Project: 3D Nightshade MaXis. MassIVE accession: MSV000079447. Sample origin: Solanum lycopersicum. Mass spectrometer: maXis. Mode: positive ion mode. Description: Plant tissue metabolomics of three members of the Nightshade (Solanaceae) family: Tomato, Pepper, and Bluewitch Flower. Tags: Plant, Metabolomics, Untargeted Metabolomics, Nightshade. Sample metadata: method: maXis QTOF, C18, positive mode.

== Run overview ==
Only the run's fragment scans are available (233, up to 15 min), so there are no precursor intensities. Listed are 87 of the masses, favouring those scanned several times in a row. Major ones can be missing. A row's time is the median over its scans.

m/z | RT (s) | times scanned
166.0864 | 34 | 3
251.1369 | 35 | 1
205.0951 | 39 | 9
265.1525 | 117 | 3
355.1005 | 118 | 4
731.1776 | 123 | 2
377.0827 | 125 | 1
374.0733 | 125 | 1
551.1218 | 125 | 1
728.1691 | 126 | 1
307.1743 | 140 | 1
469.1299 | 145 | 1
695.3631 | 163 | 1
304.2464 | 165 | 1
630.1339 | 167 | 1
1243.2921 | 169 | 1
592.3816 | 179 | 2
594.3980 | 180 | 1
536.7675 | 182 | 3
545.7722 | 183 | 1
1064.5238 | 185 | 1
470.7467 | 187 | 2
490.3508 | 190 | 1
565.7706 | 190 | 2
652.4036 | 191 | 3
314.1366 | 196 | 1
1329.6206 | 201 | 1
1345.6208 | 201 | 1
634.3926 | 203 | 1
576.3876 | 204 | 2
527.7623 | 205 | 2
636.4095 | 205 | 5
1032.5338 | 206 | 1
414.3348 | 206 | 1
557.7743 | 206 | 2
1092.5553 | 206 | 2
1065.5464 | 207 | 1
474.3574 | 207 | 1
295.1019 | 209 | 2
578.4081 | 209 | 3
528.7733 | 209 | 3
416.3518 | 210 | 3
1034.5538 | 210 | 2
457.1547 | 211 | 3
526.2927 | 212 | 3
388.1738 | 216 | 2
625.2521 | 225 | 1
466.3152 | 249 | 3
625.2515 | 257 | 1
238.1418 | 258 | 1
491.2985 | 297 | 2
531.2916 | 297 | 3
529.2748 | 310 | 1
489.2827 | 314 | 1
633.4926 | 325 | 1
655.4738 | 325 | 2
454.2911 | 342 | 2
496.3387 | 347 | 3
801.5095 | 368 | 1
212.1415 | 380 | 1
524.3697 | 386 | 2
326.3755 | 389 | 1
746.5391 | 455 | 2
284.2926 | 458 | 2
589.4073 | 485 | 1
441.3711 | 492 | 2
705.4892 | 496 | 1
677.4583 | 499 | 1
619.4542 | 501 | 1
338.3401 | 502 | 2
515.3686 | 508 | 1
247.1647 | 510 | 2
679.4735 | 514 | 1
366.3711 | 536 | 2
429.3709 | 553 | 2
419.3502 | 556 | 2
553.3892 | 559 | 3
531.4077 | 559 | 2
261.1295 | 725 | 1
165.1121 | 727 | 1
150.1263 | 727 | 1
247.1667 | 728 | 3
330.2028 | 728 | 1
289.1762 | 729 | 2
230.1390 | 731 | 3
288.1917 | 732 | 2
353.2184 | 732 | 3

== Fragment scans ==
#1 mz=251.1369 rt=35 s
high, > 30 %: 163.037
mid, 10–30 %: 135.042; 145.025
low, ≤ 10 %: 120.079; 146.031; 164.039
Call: Tentatively Caffeoyl putrescin, NCCCCNC(=O)C=Cc1ccc(O)c(O)c1 (C13H18N2O3, [M+H]+). Estimated probability 0.58. Class: Cinnamic acids and derivatives.
Ranked candidates for C13H18N2O3 [M+H]+:
  Caffeoyl putrescin, NCCCCNC(=O)C=Cc1ccc(O)c(O)c1 0.58
  not listed 0.42
Annotated peaks:
  120.079: C8H10N+
  135.042: C8H7O2+
  163.037: C9H7O3+ loss of C4H12N2

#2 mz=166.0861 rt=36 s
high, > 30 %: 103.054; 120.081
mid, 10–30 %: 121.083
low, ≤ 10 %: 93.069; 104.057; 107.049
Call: Putatively Phenylalanine (C9H11NO2, [M+H]+): NC(Cc1ccccc1)C(=O)O.
Annotated peaks:
  93.069: C7H9+ loss of C2H3NO2
  103.054: C8H7+ loss of CH5NO2
  107.049: C7H7O+ loss of C2H5NO
  120.081: C8H10N+ loss of CH2O2

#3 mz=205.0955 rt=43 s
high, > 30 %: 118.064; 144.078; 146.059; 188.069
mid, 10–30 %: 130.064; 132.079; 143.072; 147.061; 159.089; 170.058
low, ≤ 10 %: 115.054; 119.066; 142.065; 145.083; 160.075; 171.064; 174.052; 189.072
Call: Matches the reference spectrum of Tryptophan. Formula C11H12N2O2, ion [M+H]+, structure NC(Cc1c[nH]c2ccccc12)C(=O)O. Compound class: Organoheterocyclic compounds / Indoles and derivatives.
Annotated peaks:
  118.064: C8H8N+ loss of C3H5NO2
  130.064: C9H8N+ indolylmethyl (quinolinium)
  132.079: C9H10N+ loss of C2H3NO2
  142.065: C10H8N+ loss of CH5NO2
  144.078: C10H10N+ loss of CH3NO2
  146.059: C9H8NO+ loss of C2H5NO
  159.089: C10H11N2+ tryptophan immonium
  170.058: C11H8NO+ loss of H2O + NH3
  188.069: C11H10NO2+ loss of NH3

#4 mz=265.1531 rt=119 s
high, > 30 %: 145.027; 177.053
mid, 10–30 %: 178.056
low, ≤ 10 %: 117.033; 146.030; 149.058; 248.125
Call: Feruloylputrescine, C14H20N2O3, [M+H]+, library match (level 2). SMILES COc1cc(C=CC(=O)NCCCCN)ccc1O.
Annotated peaks:
  117.033: C8H5O+
  145.027: C9H5O2+
  149.058: C9H9O2+
  177.053: C10H9O3+ feruloyl acylium
  248.125: C14H18NO3+ loss of NH3

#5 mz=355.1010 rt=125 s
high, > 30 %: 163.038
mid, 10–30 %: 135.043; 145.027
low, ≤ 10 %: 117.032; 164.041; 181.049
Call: Putatively Chlorogenic Acid (C16H18O9, [M+H]+): C1(O)(C(=O)O)CC(O)C(O)C(OC(=O)C=Cc2ccc(O)c(O)c2)C1 The isomer Cryptochlorogenic acid (O=C(C=Cc1ccc(O)c(O)c1)OC1C(O)CC(O)(C(=O)O)CC1O) fits about as well.
Annotated peaks:
  117.032: C8H5O+
  135.043: C8H7O2+
  145.027: C9H5O2+
  163.038: C9H7O3+

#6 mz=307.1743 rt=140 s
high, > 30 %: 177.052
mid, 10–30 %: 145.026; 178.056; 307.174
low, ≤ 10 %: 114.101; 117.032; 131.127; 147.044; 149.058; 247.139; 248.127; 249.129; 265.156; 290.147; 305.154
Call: Level 3: C15H22N4O3 | [M+H]+ | Feruloyl agmatine or isomer | COc1cc(C=CC(=O)NCCCCN=C(N)N)ccc1O. (Cinnamic acids and derivatives).
Annotated peaks:
  114.101: C5H12N3+
  117.032: C8H5O+
  131.127: C5H15N4+
  145.026: C9H5O2+
  149.058: C9H9O2+
  177.052: C10H9O3+
  248.127: C14H18NO3+ loss of CH5N3
  290.147: C15H20N3O3+ loss of NH3
  307.174: C15H23N4O3+ (precursor)

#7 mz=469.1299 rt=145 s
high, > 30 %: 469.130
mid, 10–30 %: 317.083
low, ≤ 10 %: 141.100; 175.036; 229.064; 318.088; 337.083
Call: Likely Gaultherin, COC(=O)c1ccccc1OC1OC(COC2OCC(O)C(O)C2O)C(O)C(O)C1O or a close isomer (C19H26O12, [M+Na]+). Estimated probability 0.89.
Ranked candidates for C19H26O12 [M+Na]+:
  Gaultherin, COC(=O)c1ccccc1OC1OC(COC2OCC(O)C(O)C2O)C(O)C(O)C1O 0.40
  not listed 0.60
Annotated peaks:
  337.083: C14H18NaO8+
  469.130: C19H26NaO12+ (precursor)

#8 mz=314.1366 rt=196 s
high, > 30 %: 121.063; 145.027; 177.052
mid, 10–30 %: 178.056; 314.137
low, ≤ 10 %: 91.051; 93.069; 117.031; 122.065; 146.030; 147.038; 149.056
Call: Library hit: feruloyltyramine; C18H19NO4; [M+H]+; COc1cc(C=CC(O)=NCCc2ccc(O)cc2)ccc1O.
Annotated peaks:
  93.069: C7H9+
  117.031: C8H5O+
  121.063: C8H9O+
  145.027: C9H5O2+
  177.052: C10H9O3+
  314.137: C18H20NO4+ (precursor)

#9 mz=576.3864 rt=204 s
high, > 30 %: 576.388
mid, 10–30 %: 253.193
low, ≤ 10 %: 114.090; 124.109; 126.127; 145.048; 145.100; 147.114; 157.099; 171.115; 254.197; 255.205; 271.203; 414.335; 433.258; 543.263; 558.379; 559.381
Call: Tentatively 3beta-{O-glucopyranosyloxy}-22alphaN-spirosol-5-ene, CC1CCC2(NC1)OC1CC3C4CC=C5CC(OC6OC(CO)C(O)C(O)C6O)CCC5(C)C4CCC3(C)C1C2C or a related isomer (C33H53NO7, [M+H]+). Estimated probability 0.55.
Annotated peaks:
  114.090: C6H12NO+
  126.127: C8H16N+
  145.048: C6H9O4+
  145.100: C11H13+
  147.114: C11H15+
  157.099: C12H13+
  171.115: C13H15+
  253.193: C19H25+
  271.203: C19H27O+
  414.335: C27H44NO2+
  433.258: C25H37O6+
  558.379: C33H52NO6+ loss of H2O
  576.388: C33H54NO7+ (precursor)

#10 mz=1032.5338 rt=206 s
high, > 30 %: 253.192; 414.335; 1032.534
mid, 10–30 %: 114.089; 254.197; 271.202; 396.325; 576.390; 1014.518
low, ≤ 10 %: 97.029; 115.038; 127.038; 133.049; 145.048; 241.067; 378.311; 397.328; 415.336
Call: Likely Dehydrotomatine, CC1CCC2(NC1)OC1CC3C4CC=C5CC(OC6OC(CO)C(OC7OC(CO)C(O)C(OC8OCC(O)C(O)C8O)C7OC7OC(CO)C(O)C(O)C7O)C(O)C6O)CCC5(C)C4CCC3(C)C1C2C or a close isomer (C50H81NO21, [M+H]+). Estimated probability 0.75. Class: Steroids and steroid derivatives.
Ranked candidates for C50H81NO21 [M+H]+:
  Dehydrotomatine, CC1CCC2(NC1)OC1CC3C4CC=C5CC(OC6OC(CO)C(OC7OC(CO)C(O)C(OC8OCC(O)C(O)C8O)C7OC7OC(CO)C(O)C(O)C7O)C(O)C6O)CCC5(C)C4CCC3(C)C1C2C 0.43
  not listed 0.57
Annotated peaks:
  97.029: C5H5O2+
  114.089: C6H12NO+
  115.038: C5H7O3+
  127.038: C6H7O3+
  133.049: C5H9O4+
  145.048: C6H9O4+
  241.067: C11H13O6+
  253.192: C19H25+
  271.202: C19H27O+
  378.311: C27H40N+
  396.325: C27H42NO+
  414.335: C27H44NO2+
  576.390: C33H54NO7+
  1014.518: C50H80NO20+ loss of H2O
  1032.534: C50H82NO21+ (precursor)

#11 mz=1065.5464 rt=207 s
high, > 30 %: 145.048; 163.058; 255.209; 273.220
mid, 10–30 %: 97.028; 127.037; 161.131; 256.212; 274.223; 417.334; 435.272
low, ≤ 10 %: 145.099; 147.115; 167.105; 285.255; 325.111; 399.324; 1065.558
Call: [M+H-H2O]+ of C51H86O24: Tomatoside A, CC(CCC1(O)OC2CC3C4CCC5CC(OC6OC(CO)C(OC7OC(CO)C(O)C(O)C7OC7OC(CO)C(O)C(O)C7O)C(O)C6O)CCC5(C)C4CCC3(C)C2C1C)COC1OC(CO)C(O)C(O)C1O, or an isomer much like it. Estimated probability 0.95. Class: Steroids and steroid derivatives.
Annotated peaks:
  97.028: C5H5O2+
  127.037: C6H7O3+
  145.048: C6H9O4+
  145.099: C11H13+
  147.115: C11H15+
  161.131: C12H17+
  163.058: C6H11O5+
  167.105: C10H15O2+
  255.209: C19H27+
  273.220: C19H29O+
  285.255: C21H33+
  325.111: C12H21O10+
  399.324: C27H43O2+
  417.334: C27H45O3+
  435.272: C25H39O6+

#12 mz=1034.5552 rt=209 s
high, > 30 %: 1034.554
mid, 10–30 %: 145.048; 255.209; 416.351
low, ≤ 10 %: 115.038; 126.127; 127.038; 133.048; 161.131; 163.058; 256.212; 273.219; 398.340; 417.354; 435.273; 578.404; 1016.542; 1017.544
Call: Level 3: C50H83NO21 | [M+H]+ | Tomatine or isomer | CC1CCC2(NC1)OC1CC3C4CCC5CC(OC6OC(CO)C(OC7OC(CO)C(O)C(OC8OCC(O)C(O)C8O)C7OC7OC(CO)C(O)C(O)C7O)C(O)C6O)CCC5(C)C4CCC3(C)C1C2C. (Steroids and steroid derivatives).
Annotated peaks:
  115.038: C5H7O3+
  126.127: C8H16N+
  127.038: C6H7O3+
  133.048: C5H9O4+
  145.048: C6H9O4+
  161.131: C12H17+
  163.058: C6H11O5+
  255.209: C19H27+
  273.219: C19H29O+
  398.340: C27H44NO+
  416.351: C27H46NO2+
  578.404: C33H56NO7+
  1016.542: C50H82NO20+ loss of H2O
  1034.554: C50H84NO21+ (precursor)

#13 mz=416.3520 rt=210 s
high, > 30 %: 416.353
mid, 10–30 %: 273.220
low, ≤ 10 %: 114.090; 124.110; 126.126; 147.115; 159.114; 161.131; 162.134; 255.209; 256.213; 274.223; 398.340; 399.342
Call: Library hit: Tomatidine; C27H45NO2; [M+H]+; C1CC2(C)C(CC3OC4(CCC(C)CN4)C(C)C32)C2CCC3CC(O)CCC3(C)C12.
Annotated peaks:
  161.131: C12H17+
  255.209: C19H27+
  273.220: C19H29O+
  398.340: C27H44NO+ loss of H2O
  416.353: C27H46NO2+ (precursor)

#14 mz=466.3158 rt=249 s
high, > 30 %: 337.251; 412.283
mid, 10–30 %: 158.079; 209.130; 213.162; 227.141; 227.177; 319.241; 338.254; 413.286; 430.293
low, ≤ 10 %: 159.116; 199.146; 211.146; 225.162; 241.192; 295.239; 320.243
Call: Tentative: glycocholic acid (C26H43NO6, [M+H]+), CC(CCC(=O)NCC(=O)O)C1CCC2C3C(O)CC4CC(O)CCC4(C)C3CC(O)C12C, or a close isomer. The spectrum does not separate it from glycohyocholic acid (CC(CCC(=O)NCC(=O)O)C1CCC2C3C(O)C(O)C4CC(O)CCC4(C)C3CCC12C).
Annotated peaks:
  158.079: C7H12NO3+
  159.116: C12H15+
  199.146: C15H19+
  209.130: C16H17+
  211.146: C16H19+
  213.162: C16H21+
  225.162: C17H21+
  227.141: C16H19O+
  227.177: C17H23+
  241.192: C18H25+
  319.241: C24H31+
  337.251: C24H33O+
  412.283: C26H38NO3+ loss of 3 H2O
  430.293: C26H40NO4+ loss of 2 H2O

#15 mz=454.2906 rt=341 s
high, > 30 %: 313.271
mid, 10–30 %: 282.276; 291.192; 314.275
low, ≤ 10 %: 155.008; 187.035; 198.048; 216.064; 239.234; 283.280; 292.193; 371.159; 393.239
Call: Level 3: LPE 16:0 | C21H44NO7P | [M+H]+.
Annotated peaks:
  155.008: C3H8O5P+
  187.035: C4H12O6P+
  239.234: C16H31O+
  282.276: C18H36NO+
  291.192: C18H27O3+
  313.271: C19H37O3+
  393.239: C19H38O6P+ loss of C2H7NO

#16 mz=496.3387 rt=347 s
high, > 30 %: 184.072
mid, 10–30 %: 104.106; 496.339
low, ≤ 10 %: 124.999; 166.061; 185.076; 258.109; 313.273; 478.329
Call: [M+H]+ of LPC 16:0, C24H50NO7P (rule-based lipid annotation).
Annotated peaks:
  104.106: C5H14NO+
  124.999: C2H6O4P+
  313.273: C19H37O3+
  478.329: C24H49NO6P+ loss of H2O
  496.339: C24H51NO7P+ (precursor)

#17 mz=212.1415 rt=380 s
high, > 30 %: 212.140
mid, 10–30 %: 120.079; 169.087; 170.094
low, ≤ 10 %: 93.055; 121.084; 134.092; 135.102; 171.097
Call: Tentatively N-phenyl-4-propan-2-ylaniline, CC(C)c1ccc(Nc2ccccc2)cc1 (C15H17N, [M+H]+). Estimated probability 0.55. Class: Benzene and substituted derivatives.
Ranked candidates for C15H17N [M+H]+:
  N-phenyl-4-propan-2-ylaniline, CC(C)c1ccc(Nc2ccccc2)cc1 0.55
  not listed 0.45
Annotated peaks:
  120.079: C8H10N+ loss of C7H8
  170.094: C12H12N+ loss of C3H6
  212.140: C15H18N+ (precursor)

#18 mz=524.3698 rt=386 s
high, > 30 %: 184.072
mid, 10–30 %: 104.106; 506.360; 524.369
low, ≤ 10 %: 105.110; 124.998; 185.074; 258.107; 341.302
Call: Level 3: LPC 18:0 | C26H54NO7P | [M+H]+.
Annotated peaks:
  104.106: C5H14NO+
  124.998: C2H6O4P+
  184.072: C5H15NO4P+
  258.107: C8H21NO6P+
  341.302: C21H41O3+
  506.360: C26H53NO6P+ loss of H2O
  524.369: C26H55NO7P+ (precursor)

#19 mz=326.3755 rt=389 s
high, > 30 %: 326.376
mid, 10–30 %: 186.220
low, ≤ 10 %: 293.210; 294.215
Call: Tentatively Didecyl-dimethylammonium, CCCCCCCCCC[N+](C)(C)CCCCCCCCCC or a related isomer (C22H48N, [M]+). Estimated probability 0.61. Class: Organonitrogen compounds.
Ranked candidates for C22H48N [M]+:
  Didecyl-dimethylammonium, CCCCCCCCCC[N+](C)(C)CCCCCCCCCC 0.44
  not listed 0.56
Annotated peaks:
  186.220: C12H28N+
  326.376: C22H48N+ (precursor)

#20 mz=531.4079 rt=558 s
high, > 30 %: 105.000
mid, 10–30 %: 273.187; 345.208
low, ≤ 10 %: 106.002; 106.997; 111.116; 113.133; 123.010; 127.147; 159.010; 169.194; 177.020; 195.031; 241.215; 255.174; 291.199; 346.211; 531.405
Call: [M+H]+ of C30H58O5S; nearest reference CCCCCCCCCCCCOC(=O)CCSCCC(=O)OCCCCCCC(O)CCCCC, or a close isomer. The spectrum does not place double bonds or branches. Class: Organic acids and derivatives > Carboxylic acids and derivatives.
Annotated peaks:
  105.000: C3H5O2S+
  111.116: C8H15+
  123.010: C3H7O3S+
  127.147: C9H19+
  159.010: C6H7O3S+
  169.194: C12H25+
  177.020: C6H9O4S+
  241.215: C15H29O2+
  273.187: C15H29O2S+
  291.199: C15H31O3S+
  345.208: C18H33O4S+
  531.405: C30H59O5S+ (precursor)

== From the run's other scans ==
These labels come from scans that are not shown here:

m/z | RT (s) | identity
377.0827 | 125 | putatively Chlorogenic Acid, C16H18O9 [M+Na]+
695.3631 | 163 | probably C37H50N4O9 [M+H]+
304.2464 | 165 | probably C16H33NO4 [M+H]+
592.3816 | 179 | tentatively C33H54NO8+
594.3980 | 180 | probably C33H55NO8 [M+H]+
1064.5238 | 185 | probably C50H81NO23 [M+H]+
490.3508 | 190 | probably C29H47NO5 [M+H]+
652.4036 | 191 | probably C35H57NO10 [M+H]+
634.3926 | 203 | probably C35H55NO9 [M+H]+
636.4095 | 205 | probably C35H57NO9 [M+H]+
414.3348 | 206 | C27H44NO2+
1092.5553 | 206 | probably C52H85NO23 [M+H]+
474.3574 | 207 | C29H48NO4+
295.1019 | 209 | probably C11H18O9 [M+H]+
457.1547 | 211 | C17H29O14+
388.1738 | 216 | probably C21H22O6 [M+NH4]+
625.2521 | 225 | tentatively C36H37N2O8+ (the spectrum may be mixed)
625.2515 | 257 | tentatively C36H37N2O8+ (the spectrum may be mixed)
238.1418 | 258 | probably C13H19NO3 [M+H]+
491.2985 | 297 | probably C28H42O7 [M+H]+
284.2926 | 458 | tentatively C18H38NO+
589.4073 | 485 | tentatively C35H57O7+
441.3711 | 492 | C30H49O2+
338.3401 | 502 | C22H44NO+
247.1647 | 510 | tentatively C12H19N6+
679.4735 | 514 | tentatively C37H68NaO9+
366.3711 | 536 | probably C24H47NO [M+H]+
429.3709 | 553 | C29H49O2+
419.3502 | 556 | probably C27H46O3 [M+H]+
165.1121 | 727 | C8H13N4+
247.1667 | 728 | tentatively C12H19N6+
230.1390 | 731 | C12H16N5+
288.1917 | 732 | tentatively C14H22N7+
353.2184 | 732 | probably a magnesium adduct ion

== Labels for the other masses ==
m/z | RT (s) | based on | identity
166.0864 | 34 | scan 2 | putatively Phenylalanine, C9H11NO2 [M+H]+
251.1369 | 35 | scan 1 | tentatively Caffeoyl putrescin, C13H18N2O3 [M+H]+
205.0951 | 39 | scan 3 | putatively Tryptophan, C11H12N2O2 [M+H]+
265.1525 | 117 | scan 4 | putatively Feruloylputrescine, C14H20N2O3 [M+H]+
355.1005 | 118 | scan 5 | putatively Chlorogenic Acid or an isomer, C16H18O9 [M+H]+
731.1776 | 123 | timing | probably [2M+Na]+ of the molecule that gives 355.1005 (putatively Chlorogenic Acid or an isomer)
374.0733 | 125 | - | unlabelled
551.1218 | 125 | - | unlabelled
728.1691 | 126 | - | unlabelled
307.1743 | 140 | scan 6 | tentatively Feruloyl agmatine or an isomer, C15H22N4O3 [M+H]+
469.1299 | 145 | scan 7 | likely Gaultherin or an isomer, C19H26O12 [M+Na]+
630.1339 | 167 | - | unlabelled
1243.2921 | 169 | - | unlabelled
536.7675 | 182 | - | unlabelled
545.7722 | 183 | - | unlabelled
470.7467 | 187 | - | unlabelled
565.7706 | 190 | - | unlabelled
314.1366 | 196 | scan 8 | putatively feruloyltyramine, C18H19NO4 [M+H]+
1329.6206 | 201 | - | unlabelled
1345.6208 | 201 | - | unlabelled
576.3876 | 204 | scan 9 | tentatively 3beta-{O-glucopyranosyloxy}-22alphaN-spirosol-5-ene or an isomer, C33H53NO7 [M+H]+
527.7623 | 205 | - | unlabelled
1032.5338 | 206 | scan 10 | likely Dehydrotomatine or an isomer, C50H81NO21 [M+H]+
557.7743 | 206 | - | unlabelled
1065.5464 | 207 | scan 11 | Tomatoside A or an isomer, C51H86O24 [M+H-H2O]+
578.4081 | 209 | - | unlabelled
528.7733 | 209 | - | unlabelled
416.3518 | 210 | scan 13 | putatively Tomatidine, C27H45NO2 [M+H]+
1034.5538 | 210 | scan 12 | tentatively Tomatine or an isomer, C50H83NO21 [M+H]+
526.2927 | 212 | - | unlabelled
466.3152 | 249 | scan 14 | tentatively glycocholic acid or an isomer, C26H43NO6 [M+H]+
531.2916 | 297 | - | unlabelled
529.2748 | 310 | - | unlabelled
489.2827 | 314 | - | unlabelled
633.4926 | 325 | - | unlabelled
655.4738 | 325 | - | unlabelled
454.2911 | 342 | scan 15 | LPE 16:0, C21H44NO7P [M+H]+
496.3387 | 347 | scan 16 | LPC 16:0, C24H50NO7P [M+H]+
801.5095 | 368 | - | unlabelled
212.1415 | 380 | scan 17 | tentatively N-phenyl-4-propan-2-ylaniline, C15H17N [M+H]+, usually a lab contaminant
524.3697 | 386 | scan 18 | LPC 18:0, C26H54NO7P [M+H]+
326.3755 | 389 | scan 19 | tentatively Didecyl-dimethylammonium or an isomer, C22H48N [M]+, usually a lab contaminant
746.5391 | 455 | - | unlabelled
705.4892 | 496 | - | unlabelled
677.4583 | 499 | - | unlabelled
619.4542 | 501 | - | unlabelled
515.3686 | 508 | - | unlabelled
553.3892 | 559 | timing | probably [M+Na]+ of the molecule that gives 531.4077 (tentatively CCCCCCCCCCCCOC(=O)CCSCCC(=O)OCCCCCCC(O)CCCCC or an isomer), usually a lab contaminant
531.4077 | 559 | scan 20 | tentatively CCCCCCCCCCCCOC(=O)CCSCCC(=O)OCCCCCCC(O)CCCCC or an isomer, C30H58O5S [M+H]+, usually a lab contaminant
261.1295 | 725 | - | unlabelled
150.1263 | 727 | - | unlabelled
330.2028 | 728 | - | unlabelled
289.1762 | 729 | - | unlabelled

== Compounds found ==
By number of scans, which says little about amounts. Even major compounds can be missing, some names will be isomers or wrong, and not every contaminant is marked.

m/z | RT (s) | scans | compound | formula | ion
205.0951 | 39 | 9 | putatively Tryptophan | C11H12N2O2 | [M+H]+
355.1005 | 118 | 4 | putatively Chlorogenic Acid or an isomer | C16H18O9 | [M+H]+
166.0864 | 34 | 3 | putatively Phenylalanine | C9H11NO2 | [M+H]+
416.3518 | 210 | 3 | putatively Tomatidine | C27H45NO2 | [M+H]+
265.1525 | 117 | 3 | putatively Feruloylputrescine | C14H20N2O3 | [M+H]+
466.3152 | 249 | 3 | tentatively glycocholic acid or an isomer | C26H43NO6 | [M+H]+
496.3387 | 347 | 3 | LPC 16:0 | C24H50NO7P | [M+H]+
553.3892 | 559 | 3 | tentatively CCCCCCCCCCCCOC(=O)CCSCCC(=O)OCCCCCCC(O)CCCCC or an isomer, usually a lab contaminant | C30H58O5S | probably [M+Na]+
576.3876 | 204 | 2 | tentatively 3beta-{O-glucopyranosyloxy}-22alphaN-spirosol-5-ene or an isomer | C33H53NO7 | [M+H]+
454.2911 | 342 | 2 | LPE 16:0 | C21H44NO7P | [M+H]+
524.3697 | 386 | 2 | LPC 18:0 | C26H54NO7P | [M+H]+
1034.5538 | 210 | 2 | tentatively Tomatine or an isomer | C50H83NO21 | [M+H]+
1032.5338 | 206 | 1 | likely Dehydrotomatine or an isomer | C50H81NO21 | [M+H]+
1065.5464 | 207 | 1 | Tomatoside A or an isomer | C51H86O24 | [M+H-H2O]+
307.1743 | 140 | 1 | tentatively Feruloyl agmatine or an isomer | C15H22N4O3 | [M+H]+
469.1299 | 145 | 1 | likely Gaultherin or an isomer | C19H26O12 | [M+Na]+
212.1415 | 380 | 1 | tentatively N-phenyl-4-propan-2-ylaniline, usually a lab contaminant | C15H17N | [M+H]+
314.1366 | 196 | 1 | putatively feruloyltyramine | C18H19NO4 | [M+H]+
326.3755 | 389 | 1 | tentatively Didecyl-dimethylammonium or an isomer, usually a lab contaminant | C22H48N | [M]+
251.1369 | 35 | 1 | tentatively Caffeoyl putrescin | C13H18N2O3 | [M+H]+